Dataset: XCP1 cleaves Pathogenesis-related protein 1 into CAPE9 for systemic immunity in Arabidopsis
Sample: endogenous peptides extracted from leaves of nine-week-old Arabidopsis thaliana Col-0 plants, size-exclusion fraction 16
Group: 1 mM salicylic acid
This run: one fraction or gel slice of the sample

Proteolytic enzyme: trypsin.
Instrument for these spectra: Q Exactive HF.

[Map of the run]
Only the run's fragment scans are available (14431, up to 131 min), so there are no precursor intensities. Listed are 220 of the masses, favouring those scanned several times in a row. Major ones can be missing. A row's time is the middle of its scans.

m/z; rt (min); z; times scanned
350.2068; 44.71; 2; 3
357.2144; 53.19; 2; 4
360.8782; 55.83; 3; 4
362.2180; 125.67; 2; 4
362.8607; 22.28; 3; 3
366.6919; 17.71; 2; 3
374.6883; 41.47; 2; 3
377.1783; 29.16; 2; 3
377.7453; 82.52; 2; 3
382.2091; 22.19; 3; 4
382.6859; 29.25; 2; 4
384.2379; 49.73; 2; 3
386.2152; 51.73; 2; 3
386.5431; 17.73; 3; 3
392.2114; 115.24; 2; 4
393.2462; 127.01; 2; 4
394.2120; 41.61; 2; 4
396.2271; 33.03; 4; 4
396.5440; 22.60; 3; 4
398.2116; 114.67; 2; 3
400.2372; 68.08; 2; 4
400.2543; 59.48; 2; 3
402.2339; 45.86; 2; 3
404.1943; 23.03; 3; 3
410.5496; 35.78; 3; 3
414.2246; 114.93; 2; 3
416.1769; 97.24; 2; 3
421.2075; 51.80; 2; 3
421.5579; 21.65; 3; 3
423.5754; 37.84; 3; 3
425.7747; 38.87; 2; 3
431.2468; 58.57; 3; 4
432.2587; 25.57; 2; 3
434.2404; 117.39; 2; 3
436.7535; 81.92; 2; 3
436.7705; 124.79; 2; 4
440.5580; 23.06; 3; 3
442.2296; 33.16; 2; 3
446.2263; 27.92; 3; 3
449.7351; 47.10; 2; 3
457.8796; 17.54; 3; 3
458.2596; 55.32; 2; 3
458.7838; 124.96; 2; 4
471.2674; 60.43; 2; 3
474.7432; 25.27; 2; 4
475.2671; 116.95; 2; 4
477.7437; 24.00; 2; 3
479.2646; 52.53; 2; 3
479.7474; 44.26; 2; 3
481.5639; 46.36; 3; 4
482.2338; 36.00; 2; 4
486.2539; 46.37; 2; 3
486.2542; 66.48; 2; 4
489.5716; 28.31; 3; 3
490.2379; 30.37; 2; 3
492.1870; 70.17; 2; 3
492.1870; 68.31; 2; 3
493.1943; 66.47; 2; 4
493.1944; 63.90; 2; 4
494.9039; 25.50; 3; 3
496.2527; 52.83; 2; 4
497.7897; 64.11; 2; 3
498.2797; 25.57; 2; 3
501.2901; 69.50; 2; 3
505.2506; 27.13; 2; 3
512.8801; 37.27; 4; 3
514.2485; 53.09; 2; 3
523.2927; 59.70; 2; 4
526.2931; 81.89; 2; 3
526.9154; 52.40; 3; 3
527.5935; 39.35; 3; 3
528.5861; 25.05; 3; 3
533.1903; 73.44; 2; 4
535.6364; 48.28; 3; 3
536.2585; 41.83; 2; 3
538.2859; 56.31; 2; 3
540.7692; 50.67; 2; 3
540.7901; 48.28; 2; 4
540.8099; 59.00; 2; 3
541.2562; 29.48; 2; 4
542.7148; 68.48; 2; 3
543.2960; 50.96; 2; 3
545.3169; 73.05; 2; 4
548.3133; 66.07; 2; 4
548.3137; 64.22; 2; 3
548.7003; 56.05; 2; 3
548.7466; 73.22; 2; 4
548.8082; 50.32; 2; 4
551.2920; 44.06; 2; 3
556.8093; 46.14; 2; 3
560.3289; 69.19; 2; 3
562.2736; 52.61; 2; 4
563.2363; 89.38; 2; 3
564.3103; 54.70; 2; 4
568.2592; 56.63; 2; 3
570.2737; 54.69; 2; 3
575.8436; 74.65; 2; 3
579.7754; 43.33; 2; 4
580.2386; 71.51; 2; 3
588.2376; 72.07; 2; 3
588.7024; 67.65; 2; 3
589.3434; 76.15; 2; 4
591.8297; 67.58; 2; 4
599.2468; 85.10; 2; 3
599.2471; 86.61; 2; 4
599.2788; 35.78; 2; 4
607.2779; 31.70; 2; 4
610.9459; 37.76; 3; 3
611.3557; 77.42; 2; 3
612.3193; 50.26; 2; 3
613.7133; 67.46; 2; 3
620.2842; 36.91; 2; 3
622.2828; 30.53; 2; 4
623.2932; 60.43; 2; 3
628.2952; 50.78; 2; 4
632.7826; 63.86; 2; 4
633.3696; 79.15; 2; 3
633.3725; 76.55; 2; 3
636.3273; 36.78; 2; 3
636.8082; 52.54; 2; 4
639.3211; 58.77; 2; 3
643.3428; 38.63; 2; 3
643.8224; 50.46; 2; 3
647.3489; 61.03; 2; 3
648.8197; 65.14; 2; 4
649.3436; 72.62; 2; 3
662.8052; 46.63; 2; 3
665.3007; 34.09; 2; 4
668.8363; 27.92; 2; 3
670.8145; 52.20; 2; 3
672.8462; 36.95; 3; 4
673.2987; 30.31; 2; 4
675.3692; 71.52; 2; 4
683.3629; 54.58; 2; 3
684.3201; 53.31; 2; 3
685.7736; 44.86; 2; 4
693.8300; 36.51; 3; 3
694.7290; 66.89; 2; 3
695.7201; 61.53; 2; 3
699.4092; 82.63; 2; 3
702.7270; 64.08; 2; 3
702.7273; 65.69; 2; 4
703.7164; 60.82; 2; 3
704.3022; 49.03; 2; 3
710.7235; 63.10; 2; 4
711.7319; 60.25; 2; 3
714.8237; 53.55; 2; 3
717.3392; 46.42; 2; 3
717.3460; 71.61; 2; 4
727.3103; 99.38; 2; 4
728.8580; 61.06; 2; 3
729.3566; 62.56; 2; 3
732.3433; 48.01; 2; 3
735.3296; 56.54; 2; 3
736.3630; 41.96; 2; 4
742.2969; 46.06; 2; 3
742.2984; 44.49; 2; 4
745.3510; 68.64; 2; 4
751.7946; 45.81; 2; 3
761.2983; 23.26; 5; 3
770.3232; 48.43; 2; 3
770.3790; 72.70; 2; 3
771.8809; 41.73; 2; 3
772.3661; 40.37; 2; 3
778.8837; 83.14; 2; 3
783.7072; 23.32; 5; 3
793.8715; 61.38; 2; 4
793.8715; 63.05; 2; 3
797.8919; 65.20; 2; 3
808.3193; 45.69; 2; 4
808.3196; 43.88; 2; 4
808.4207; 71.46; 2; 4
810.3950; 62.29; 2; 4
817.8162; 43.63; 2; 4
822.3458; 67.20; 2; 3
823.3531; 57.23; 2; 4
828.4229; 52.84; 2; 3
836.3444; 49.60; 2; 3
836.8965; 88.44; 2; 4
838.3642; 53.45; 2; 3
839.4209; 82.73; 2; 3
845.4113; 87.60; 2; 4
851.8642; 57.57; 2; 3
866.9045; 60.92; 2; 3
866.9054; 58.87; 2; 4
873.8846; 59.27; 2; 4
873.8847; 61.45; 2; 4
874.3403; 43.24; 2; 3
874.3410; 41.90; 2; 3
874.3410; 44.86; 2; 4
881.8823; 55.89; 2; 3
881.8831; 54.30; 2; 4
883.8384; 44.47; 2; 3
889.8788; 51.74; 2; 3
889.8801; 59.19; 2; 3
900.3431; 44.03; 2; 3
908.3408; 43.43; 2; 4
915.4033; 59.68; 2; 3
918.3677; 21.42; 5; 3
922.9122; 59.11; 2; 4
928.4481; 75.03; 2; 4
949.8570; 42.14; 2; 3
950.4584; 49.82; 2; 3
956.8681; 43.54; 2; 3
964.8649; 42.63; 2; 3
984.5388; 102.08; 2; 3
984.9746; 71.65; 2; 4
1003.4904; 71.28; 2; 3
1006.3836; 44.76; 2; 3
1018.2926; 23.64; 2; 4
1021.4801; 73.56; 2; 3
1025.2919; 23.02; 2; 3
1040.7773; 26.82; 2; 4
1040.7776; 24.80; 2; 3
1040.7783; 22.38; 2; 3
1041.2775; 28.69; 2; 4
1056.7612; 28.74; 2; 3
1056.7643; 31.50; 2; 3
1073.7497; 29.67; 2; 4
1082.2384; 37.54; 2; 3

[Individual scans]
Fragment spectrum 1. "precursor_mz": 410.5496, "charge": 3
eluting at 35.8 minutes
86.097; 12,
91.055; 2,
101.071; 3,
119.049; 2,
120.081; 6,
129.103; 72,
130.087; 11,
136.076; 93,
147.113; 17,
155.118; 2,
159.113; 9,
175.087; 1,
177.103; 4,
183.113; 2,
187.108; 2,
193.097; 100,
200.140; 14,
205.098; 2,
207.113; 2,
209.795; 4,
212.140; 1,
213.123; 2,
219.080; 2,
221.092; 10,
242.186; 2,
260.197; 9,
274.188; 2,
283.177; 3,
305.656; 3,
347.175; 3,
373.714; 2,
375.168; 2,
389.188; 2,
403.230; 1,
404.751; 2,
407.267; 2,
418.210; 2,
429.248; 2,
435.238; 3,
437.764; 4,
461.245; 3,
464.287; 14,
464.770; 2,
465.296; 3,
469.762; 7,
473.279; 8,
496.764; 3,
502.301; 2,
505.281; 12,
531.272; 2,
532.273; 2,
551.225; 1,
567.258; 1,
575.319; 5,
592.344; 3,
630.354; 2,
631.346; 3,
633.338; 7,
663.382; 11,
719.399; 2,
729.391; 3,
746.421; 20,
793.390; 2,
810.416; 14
Peak labels:
mz,ion
86.097,Imm-L/I
101.071,Imm-Q
120.081,Imm-F
129.103,y(1)-H2O
130.087,y(1)-NH3
136.076,Imm-Y
147.113,y(1)
177.103,internal-GF-CO
193.097,a(2)
200.140,internal-AK
205.098,internal-GF
219.080,internal-M(ox)A
221.092,b(2)
242.186,y(2)-H2O
260.197,y(2)
347.175,internal-AKM(ox)
375.168,b(7)-NH3++
407.267,y(3)
418.210,internal-AKM(ox)A
437.764,y(8)-CH4SO++
461.245,y(8)-NH3++
464.287,y(4)
469.762,y(8)++
473.279,y(9)-CH4SO++
496.764,y(9)-NH3++
505.281,y(9)++
567.258,b(5)
575.319,y(5)-NH3
592.344,y(5)
663.382,y(6)
746.421,y(7)-CH4SO
793.390,y(7)-NH3
810.416,y(7)
Candidates, best first: {"GYAKM(ox)AQGFLK": "99%"}
From: Nodulin-related protein 2 (At1g13930, Q9XI93)

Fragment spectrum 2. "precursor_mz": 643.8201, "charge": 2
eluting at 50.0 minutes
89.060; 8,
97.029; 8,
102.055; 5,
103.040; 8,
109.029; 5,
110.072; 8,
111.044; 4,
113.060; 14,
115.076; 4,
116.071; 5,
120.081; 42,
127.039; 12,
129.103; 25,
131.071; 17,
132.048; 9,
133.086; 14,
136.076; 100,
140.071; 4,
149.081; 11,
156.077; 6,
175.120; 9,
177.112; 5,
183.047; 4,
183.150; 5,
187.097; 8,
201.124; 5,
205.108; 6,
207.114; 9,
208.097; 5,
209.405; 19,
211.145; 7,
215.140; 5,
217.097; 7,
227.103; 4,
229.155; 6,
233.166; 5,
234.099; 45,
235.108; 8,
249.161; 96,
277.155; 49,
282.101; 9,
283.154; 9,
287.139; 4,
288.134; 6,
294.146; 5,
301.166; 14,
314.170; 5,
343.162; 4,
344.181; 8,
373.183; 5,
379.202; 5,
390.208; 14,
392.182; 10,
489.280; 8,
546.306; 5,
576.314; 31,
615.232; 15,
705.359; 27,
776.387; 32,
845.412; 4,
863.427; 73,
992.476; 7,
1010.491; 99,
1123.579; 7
Peak labels:
mz,ion
102.055,Imm-E
120.081,Imm-F
136.076,Imm-Y
175.120,y(1)
207.114,internal-FS-CO
217.097,internal-FS-H2O
235.108,internal-FS
249.161,a(2)
277.155,b(2)
344.181,y(6)-H2O++
373.183,y(3)-NH3
390.208,y(3)
489.280,y(4)
576.314,y(5)
705.359,y(6)
776.387,y(7)
845.412,y(8)-H2O
863.427,y(8)
992.476,y(9)-H2O
1010.491,y(9)
1123.579,y(10)
Candidates, best first: {"YLFSAESVSQR": "99%"}
From: V-type proton ATPase subunit F (VHA-F, Q9ZQX4)

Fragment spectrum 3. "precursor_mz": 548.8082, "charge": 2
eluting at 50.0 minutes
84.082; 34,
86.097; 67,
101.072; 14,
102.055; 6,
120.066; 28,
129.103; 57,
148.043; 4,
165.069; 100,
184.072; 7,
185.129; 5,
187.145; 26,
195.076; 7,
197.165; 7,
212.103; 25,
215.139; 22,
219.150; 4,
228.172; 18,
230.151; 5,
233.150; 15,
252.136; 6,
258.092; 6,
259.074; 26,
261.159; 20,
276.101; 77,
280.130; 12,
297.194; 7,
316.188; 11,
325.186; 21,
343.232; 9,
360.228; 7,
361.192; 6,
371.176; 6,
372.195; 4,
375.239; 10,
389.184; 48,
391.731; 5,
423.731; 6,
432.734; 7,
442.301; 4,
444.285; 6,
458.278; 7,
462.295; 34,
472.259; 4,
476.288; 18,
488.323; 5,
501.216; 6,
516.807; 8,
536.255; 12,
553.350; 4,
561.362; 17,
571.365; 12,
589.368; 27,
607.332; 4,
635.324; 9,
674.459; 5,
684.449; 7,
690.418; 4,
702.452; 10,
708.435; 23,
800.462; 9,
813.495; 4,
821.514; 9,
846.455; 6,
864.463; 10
Peak labels:
mz,ion
84.082,Imm-K-NH3
86.097,Imm-L/I
101.072,Imm-Q
102.055,y(1)-H2O
120.066,y(1)
212.103,b(2)-CH4SO
215.139,y(2)-H2O
228.172,internal-VK
230.151,internal-KT
233.150,y(2)
258.092,b(2)-H2O
259.074,b(2)-NH3
261.159,internal-IF
276.101,b(2)
316.188,y(3)-H2O
325.186,b(3)-CH4SO
343.232,internal-KTL
360.228,internal-IFV
361.192,a(3)
371.176,b(3)-H2O
375.239,internal-FVK
389.184,b(3)
423.731,b(7)-H2O++
432.734,b(7)++
442.301,internal-VKTL
444.285,y(4)-H2O
462.295,y(4)
472.259,b(4)-CH4SO
476.288,internal-FVKT
488.323,internal-IFVK
516.807,precursor-CH4SO++
536.255,b(4)
561.362,y(5)
607.332,a(5)
635.324,b(5)
690.418,y(6)-H2O
708.435,y(6)
821.514,y(7)
846.455,b(7)-H2O
864.463,b(7)
Candidates, best first: {"M(ox)QIFVKTLT": "99%"}
From: Ubiquitin-ribosomal protein eL40z fusion protein (RPL40A, B9DHA6) (or a close relative)

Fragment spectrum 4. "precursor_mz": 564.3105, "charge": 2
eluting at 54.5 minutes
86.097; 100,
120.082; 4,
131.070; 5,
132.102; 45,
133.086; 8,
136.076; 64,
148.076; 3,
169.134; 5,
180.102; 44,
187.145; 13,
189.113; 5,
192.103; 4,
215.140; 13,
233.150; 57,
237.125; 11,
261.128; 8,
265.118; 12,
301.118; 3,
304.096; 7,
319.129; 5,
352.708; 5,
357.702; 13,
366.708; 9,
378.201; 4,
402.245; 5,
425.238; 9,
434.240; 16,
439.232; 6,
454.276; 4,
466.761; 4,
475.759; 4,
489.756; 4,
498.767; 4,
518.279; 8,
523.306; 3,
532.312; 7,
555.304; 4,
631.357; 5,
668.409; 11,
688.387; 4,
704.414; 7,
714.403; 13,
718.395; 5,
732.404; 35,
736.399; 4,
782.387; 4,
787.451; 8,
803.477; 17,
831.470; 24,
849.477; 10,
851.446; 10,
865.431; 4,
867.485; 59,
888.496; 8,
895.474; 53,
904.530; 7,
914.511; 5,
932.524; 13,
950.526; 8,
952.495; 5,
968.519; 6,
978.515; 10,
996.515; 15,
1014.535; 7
Peak labels:
mz,ion
86.097,Imm-L/I
132.102,y(1)
136.076,Imm-Y
215.140,y(2)-H2O
233.150,y(2)
237.125,internal-TY-CO
261.128,b(2)
265.118,internal-TY
357.702,b(6)-H2O++
366.708,b(6)++
378.201,y(3)-H2O
425.238,y(7)-H2O++
439.232,b(7)-H2O++
454.276,b(4)-CH4SO
489.756,b(8)-H2O++
498.767,b(8)++
518.279,b(4)
532.312,precursor-CH4SO++
555.304,precursor-H2O++
631.357,b(5)
668.409,b(6)-CH4SO
704.414,a(6)
714.403,b(6)-H2O
732.404,b(6)
831.470,b(7)-CH4SO
849.477,y(7)-H2O
867.485,y(7)
895.474,b(7)
932.524,b(8)-CH4SO
978.515,b(8)-H2O
996.515,b(8)
1014.535,y(8)
Candidates, best first: {"LM(ox)TRLTYTL": "99%"}
From: Oxygen-evolving enhancer protein 1-1, chloroplastic (PSBO1, P23321) (or a close relative)

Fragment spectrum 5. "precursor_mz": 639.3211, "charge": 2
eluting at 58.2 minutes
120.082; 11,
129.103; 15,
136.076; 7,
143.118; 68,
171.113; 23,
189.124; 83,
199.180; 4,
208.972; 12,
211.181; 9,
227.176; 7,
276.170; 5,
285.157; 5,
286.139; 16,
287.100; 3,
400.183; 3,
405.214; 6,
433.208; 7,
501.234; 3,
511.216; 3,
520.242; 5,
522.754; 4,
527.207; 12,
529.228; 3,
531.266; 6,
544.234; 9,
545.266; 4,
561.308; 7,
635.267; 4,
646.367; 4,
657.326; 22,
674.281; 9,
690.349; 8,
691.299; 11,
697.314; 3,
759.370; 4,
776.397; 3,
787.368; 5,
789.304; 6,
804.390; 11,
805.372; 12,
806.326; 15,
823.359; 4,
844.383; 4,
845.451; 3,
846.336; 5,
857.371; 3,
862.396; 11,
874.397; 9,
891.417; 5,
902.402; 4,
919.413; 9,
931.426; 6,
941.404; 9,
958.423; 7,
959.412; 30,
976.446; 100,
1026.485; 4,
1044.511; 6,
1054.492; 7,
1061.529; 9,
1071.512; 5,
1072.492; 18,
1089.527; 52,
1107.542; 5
Peak labels:
mz,ion
120.082,Imm-F
143.118,a(2)
171.113,b(2)
189.124,y(2)
199.180,internal-IL-CO
227.176,internal-IL
276.170,internal-FK
285.157,internal-GNI
286.139,b(3)
287.100,internal-DGN
400.183,internal-DGNI
405.214,a(4)
433.208,b(4)
520.242,internal-DFKE
545.266,b(10)++
561.308,b(5)
690.349,b(6)
787.368,b(7)-H2O
805.372,b(7)
844.383,b(8)-H2O
845.451,y(8)
862.396,b(8)
958.423,b(9)-H2O
959.412,b(9)-NH3
976.446,b(9)
1061.529,a(10)
1071.512,b(10)-H2O
1072.492,b(10)-NH3
1089.527,b(10)
1107.542,y(10)
Candidates, best first: {"GIDFKEDGNILG": "99%"}
From: Green fluorescent protein (GFP, P42212, Aequorea victoria)

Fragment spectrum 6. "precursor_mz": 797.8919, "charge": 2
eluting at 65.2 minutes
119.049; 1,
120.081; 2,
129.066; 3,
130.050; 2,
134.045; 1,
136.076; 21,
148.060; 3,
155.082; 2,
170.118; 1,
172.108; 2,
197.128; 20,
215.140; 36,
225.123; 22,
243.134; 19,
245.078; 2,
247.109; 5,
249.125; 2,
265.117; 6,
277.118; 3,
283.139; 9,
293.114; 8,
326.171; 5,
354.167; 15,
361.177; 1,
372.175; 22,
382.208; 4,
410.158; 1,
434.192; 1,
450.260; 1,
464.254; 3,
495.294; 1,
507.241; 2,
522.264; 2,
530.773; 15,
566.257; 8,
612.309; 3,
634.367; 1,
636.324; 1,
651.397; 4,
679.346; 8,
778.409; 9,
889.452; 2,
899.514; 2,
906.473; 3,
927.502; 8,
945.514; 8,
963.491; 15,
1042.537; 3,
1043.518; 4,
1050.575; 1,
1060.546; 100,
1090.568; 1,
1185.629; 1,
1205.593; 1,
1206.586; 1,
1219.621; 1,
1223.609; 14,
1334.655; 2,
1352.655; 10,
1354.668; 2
Peak labels:
mz,ion
120.081,Imm-F
134.045,y(1)
136.076,Imm-Y
155.082,internal-PG
215.140,a(2)
225.123,b(2)-H2O
243.134,b(2)
245.078,y(2)-H2O
249.125,internal-FE-CO
265.117,internal-EY-CO
277.118,internal-FE
283.139,internal-PGQ
293.114,internal-EY
354.167,b(3)-H2O
372.175,b(3)
382.208,internal-PGQV
410.158,y(3)
495.294,internal-PGQVL
522.264,y(9)-NH3++
530.773,y(9)++
566.257,y(4)
612.309,y(10)++
651.397,internal-PGQVLR
679.346,y(5)
778.409,y(6)
889.452,y(7)-NH3
906.473,y(7)
963.491,y(8)
1042.537,y(9)-H2O
1043.518,y(9)-NH3
1060.546,y(9)
1185.629,b(10)
1205.593,y(10)-H2O
1206.586,y(10)-NH3
1223.609,y(10)
1334.655,y(11)-H2O
1352.655,y(11)
Candidates, best first: {"EIEYPGQVLRFED": "99%"}
From: Oxygen-evolving enhancer protein 2-1, chloroplastic (PSBP1, Q42029)

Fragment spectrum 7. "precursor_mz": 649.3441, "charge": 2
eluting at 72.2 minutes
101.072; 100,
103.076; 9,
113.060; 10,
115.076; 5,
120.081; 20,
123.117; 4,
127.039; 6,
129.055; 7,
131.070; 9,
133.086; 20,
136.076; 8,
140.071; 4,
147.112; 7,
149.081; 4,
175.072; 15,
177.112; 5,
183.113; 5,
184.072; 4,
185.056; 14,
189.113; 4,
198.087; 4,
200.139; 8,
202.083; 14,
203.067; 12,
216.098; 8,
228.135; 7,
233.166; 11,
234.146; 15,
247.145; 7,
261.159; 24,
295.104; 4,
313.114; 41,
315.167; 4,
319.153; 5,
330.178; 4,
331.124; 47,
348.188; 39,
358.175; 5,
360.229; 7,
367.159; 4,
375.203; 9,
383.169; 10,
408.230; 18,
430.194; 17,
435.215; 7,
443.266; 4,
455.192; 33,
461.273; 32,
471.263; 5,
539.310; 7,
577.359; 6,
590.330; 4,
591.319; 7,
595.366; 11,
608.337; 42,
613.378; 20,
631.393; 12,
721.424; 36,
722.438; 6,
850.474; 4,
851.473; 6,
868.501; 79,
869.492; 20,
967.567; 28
Peak labels:
mz,ion
101.072,Imm-Q
120.081,Imm-F
147.112,y(1)
175.072,a(2)
184.072,internal-NS-H2O
185.056,b(2)-H2O
198.087,internal-SQ-H2O
200.139,internal-QV-CO
202.083,internal-NS
203.067,b(2)
216.098,internal-SQ
228.135,internal-QV
233.166,internal-FL-CO
234.146,y(2)
247.145,internal-VF
261.159,internal-FL
313.114,b(3)-H2O
315.167,internal-SQV
330.178,y(3)-H2O
331.124,b(3)
348.188,y(3)
360.229,internal-VFL
375.203,internal-QVF
408.230,internal-FLF
430.194,b(4)
443.266,y(4)-H2O
461.273,y(4)
539.310,y(9)-H2O++
590.330,y(5)-H2O
591.319,y(5)-NH3
608.337,y(5)
721.424,y(6)
850.474,y(7)-H2O
851.473,y(7)-NH3
868.501,y(7)
967.567,y(8)
Candidates, best first: {"DSQVFLFLNSK": "99%"}
From: Large ribosomal subunit protein eL24z (RPL24A, Q42347) (or a close relative)

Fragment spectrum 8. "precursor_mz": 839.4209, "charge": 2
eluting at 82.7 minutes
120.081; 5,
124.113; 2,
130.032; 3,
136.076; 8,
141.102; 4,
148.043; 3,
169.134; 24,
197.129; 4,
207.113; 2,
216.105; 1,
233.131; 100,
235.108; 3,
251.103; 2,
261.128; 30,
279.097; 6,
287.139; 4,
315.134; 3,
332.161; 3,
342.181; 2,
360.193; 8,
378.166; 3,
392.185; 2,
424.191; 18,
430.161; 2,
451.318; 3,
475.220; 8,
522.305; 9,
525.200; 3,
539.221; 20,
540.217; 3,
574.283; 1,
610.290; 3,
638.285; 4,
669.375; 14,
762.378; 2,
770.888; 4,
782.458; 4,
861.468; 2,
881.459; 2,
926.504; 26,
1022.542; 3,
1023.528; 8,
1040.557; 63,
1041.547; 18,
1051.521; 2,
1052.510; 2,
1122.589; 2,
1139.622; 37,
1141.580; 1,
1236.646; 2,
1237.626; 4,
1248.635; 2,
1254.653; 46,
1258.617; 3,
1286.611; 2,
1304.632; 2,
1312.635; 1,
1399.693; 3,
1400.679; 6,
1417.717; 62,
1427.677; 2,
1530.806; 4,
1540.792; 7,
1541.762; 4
Peak labels:
mz,ion
120.081,Imm-F
136.076,Imm-Y
197.129,b(2)-CH4SO
207.113,internal-SF-CO
233.131,a(2)
235.108,internal-SF
251.103,internal-YD-CO
261.128,b(2)
279.097,internal-YD
360.193,b(3)-CH4SO
378.166,internal-YDV
392.185,internal-IYD
424.191,b(3)
475.220,b(4)-CH4SO
522.305,y(4)
539.221,b(4)
610.290,a(5)
638.285,b(5)
669.375,y(5)
782.458,y(6)
926.504,y(8)
1022.542,y(9)-H2O
1023.528,y(9)-NH3
1040.557,y(9)
1122.589,y(10)-NH3
1139.622,y(10)
1236.646,y(11)-H2O
1237.626,y(11)-NH3
1248.635,b(11)-CH4SO
1254.653,y(11)
1312.635,b(11)
1400.679,y(12)-NH3
1417.717,y(12)
1530.806,y(13)
Candidates, best first: {"M(ox)IYDVNSGLFRSFL": "99%"}
From: Wound-induced basic protein (At3g07230, A0A654F4Y0)

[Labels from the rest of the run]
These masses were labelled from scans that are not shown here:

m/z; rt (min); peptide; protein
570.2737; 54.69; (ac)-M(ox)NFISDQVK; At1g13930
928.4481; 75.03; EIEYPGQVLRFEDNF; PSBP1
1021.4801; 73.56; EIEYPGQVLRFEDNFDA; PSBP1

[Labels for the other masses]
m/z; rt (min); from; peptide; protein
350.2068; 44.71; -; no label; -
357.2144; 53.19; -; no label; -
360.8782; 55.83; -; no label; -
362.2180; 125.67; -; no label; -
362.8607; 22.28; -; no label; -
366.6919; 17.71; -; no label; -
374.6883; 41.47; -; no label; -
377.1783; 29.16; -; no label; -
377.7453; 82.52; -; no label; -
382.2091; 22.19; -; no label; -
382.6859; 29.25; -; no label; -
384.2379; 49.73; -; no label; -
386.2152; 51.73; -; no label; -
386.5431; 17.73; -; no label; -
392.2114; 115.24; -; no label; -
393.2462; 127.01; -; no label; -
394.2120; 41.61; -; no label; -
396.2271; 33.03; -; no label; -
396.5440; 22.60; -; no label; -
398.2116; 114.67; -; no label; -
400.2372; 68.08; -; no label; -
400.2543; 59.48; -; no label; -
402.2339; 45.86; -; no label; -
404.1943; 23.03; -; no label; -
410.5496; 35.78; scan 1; GYAKM(ox)AQGFLK; At1g13930
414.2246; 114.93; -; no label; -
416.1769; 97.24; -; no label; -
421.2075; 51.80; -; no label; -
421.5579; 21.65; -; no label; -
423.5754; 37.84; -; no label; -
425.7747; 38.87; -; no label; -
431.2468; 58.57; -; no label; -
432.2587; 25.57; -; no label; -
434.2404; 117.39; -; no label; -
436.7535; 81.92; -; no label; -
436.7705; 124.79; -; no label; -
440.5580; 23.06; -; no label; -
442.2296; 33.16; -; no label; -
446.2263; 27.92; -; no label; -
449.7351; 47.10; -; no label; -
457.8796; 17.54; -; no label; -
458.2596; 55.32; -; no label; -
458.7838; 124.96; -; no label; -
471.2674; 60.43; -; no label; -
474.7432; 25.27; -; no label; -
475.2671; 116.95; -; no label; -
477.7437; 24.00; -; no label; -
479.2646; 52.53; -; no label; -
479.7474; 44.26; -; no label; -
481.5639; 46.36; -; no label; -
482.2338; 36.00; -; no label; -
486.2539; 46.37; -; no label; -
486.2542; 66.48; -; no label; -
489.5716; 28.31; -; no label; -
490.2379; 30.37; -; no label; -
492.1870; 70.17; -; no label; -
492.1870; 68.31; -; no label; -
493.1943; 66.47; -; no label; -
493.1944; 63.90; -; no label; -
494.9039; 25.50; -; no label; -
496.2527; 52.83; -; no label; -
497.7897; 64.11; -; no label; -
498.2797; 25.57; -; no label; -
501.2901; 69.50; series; likely an ethoxylated polymer, in a series 44.026 Da apart in neutral mass; -
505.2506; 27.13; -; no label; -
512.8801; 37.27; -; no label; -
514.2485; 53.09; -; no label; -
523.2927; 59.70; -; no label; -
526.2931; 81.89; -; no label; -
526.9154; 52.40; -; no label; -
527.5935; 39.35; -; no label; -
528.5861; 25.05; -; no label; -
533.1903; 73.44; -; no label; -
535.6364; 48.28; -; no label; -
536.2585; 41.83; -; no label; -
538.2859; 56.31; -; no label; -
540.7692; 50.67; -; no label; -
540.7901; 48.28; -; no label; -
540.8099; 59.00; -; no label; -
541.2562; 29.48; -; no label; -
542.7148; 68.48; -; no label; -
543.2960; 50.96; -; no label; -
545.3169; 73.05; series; likely an ethoxylated polymer, in a series 44.026 Da apart in neutral mass; -
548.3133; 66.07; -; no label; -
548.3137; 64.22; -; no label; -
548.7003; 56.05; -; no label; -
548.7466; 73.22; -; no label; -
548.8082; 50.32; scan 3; M(ox)QIFVKTLT; RPL40A (or a close relative)
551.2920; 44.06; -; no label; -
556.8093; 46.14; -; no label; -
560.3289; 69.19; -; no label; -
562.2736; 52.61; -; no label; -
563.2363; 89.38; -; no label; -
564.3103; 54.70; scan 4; LM(ox)TRLTYTL; PSBO1 (or a close relative)
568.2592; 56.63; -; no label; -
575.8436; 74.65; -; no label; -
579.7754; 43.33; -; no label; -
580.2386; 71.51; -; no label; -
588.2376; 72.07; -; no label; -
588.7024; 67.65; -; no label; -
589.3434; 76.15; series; likely an ethoxylated polymer, in a series 44.026 Da apart in neutral mass; -
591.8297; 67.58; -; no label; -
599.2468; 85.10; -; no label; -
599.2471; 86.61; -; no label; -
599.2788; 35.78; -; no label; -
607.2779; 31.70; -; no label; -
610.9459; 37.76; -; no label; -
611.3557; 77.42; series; likely an ethoxylated polymer, in a series 44.026 Da apart in neutral mass; -
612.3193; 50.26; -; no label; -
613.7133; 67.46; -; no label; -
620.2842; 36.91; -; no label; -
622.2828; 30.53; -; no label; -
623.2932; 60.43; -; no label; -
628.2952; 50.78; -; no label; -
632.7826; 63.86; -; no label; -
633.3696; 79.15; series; likely an ethoxylated polymer, in a series 44.026 Da apart in neutral mass; -
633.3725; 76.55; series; likely an ethoxylated polymer, in a series 44.026 Da apart in neutral mass; -
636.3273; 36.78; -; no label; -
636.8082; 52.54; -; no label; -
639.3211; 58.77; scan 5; GIDFKEDGNILG; GFP
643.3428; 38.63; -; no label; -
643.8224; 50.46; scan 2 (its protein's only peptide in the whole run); YLFSAESVSQR; VHA-F (rests on one peptide)
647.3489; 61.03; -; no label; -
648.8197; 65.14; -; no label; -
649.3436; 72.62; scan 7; DSQVFLFLNSK; RPL24A (or a close relative)
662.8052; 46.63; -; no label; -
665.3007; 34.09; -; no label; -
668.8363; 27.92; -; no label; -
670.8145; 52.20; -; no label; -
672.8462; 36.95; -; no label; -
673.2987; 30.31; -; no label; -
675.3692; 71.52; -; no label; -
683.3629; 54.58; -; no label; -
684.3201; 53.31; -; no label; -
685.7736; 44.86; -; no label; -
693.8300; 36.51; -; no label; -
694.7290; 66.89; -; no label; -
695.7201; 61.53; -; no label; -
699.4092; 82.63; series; likely an ethoxylated polymer, in a series 44.026 Da apart in neutral mass; -
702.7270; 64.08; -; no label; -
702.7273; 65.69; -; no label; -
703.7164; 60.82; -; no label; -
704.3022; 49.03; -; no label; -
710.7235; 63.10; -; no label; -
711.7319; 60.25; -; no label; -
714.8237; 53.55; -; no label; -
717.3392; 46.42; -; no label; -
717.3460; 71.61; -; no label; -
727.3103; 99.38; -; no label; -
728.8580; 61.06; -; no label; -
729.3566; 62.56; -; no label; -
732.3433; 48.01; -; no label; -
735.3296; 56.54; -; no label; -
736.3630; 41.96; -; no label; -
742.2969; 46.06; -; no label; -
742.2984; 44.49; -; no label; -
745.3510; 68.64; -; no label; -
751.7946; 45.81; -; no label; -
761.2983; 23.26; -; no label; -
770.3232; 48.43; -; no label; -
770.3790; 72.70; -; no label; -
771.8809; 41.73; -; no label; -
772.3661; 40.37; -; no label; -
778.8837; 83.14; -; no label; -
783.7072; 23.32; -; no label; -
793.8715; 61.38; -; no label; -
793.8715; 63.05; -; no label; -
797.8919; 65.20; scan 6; EIEYPGQVLRFED; PSBP1
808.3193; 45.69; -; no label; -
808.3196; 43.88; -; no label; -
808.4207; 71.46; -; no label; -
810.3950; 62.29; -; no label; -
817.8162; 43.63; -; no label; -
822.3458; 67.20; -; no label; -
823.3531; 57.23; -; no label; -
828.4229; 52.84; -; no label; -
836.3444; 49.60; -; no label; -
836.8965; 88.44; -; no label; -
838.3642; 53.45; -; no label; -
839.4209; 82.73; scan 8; M(ox)IYDVNSGLFRSFL; Wound-induced basic protein (A0A654F4Y0)
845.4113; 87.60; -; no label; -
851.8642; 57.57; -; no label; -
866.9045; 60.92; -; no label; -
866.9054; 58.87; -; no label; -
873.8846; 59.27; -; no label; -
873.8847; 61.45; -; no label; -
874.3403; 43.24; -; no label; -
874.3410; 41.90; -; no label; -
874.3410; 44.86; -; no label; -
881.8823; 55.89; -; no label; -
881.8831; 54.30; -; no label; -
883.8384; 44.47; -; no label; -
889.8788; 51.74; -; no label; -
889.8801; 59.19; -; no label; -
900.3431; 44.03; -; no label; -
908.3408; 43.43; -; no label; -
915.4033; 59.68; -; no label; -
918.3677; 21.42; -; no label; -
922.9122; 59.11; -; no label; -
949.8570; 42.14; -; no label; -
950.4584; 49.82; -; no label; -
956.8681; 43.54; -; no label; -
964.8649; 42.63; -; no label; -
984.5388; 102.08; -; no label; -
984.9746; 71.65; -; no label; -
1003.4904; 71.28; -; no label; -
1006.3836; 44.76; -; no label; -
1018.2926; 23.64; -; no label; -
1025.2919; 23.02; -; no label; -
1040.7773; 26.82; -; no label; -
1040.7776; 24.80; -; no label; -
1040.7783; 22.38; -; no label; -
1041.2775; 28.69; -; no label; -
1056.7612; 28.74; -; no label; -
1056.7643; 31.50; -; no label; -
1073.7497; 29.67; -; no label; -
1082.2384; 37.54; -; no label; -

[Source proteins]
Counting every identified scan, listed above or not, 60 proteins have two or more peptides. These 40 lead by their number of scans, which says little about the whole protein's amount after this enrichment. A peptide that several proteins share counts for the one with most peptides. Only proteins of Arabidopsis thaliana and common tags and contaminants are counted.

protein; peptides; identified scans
Oxygen-evolving enhancer protein 2-1, chloroplastic (PSBP1, Q42029); 12; 21
Acyl-CoA-binding domain-containing protein 6 (ACBP6, P57752); 8; 17
Wound-induced basic protein (At3g07230, A0A654F4Y0); 6; 13
Cysteine proteinase inhibitor 1 (CYS1, Q945Q1); 7; 12
Nodulin-related protein 2 (At1g13930, Q9XI93); 3; 12
Ubiquitin-ribosomal protein eL40z fusion protein (RPL40A, B9DHA6) (or a close relative); 7; 11
Large ribosomal subunit protein bL32c (rpl32, P61847); 8; 9
Glyceraldehyde-3-phosphate dehydrogenase GAPA1, chloroplastic (GAPA1, P25856) (or a close relative); 6; 7
Adenosylhomocysteinase 1 (SAHH1, O23255); 6; 7
Nodulin-related protein 1 (NRP1, Q9ZQ80); 3; 7
Large ribosomal subunit protein eL24z (RPL24A, Q42347) (or a close relative); 3; 7
Oxygen-evolving enhancer protein 1-1, chloroplastic (PSBO1, P23321) (or a close relative); 4; 6
Green fluorescent protein (GFP, P42212, Aequorea victoria); 4; 6
Dehydrin COR47 (COR47, P31168); 4; 5
Asparagine synthetase [glutamine-hydrolyzing] 1 (ASN1, P49078) (or a close relative); 4; 5
Large ribosomal subunit protein eL28z (RPL28A, O82204); 4; 5
Cysteine proteinase RD21A (RD21A, P43297); 4; 5
Photosystem I reaction center subunit II-1, chloroplastic (psaD1, Q9S7H1) (or a close relative); 4; 4
Protein ASPARTIC PROTEASE IN GUARD CELL 1 (ASPG1, Q9LS40); 4; 4
ATP synthase subunit epsilon, mitochondrial (At1g51650, Q96253); 4; 4
Peptidyl-prolyl cis-trans isomerase CYP18-4 (CYP18-4, Q42406); 4; 4
Glycine-rich RNA-binding protein 8 (RBG8, Q03251); 4; 4
Alpha-S2-casein (CSN1S2, P02663, Bos taurus), a common contaminant; 4; 4
Glutathione S-transferase F9 (GSTF9, O80852); 3; 4
Large ribosomal subunit protein eL32y (RPL32B, Q9FHG2); 2; 4
Probable steroid-binding protein 3 (MP3, Q9SK39); 3; 3
Eukaryotic initiation factor 4A-1 (EIF4A1, P41376) (or a close relative); 3; 3
Aquaporin PIP2-2 (PIP2-2, P43287); 3; 3
Actin-7 (ACT7, P53492); 3; 3
Small ribosomal subunit protein uS14c (rps14, P56804); 3; 3
Syntaxin-22 (SYP22, P93654); 3; 3
Photosystem II 10 kDa polypeptide, chloroplastic (PSBR, P27202); 3; 3
Beta carbonic anhydrase 1, chloroplastic (BCA1, P27140); 3; 3
Metacaspase-4 (AMC4, O64517); 3; 3
N-lysine methyltransferase (At1g78150, F4IA48); 3; 3
Hyperosmolality-gated Ca2+ permeable channel 3.1 (OSCA3.1, Q9C8G5); 2; 3
Aquaporin PIP1-1 (PIP1-1, P61837) (or a close relative); 2; 3
Large ribosomal subunit protein eL20y (RPL18AB, P51418); 2; 3
Uncharacterized protein At2g37660, chloroplastic (At2g37660, O80934); 2; 3
Respiratory burst oxidase homolog protein D (RBOHD, Q9FIJ0); 2; 2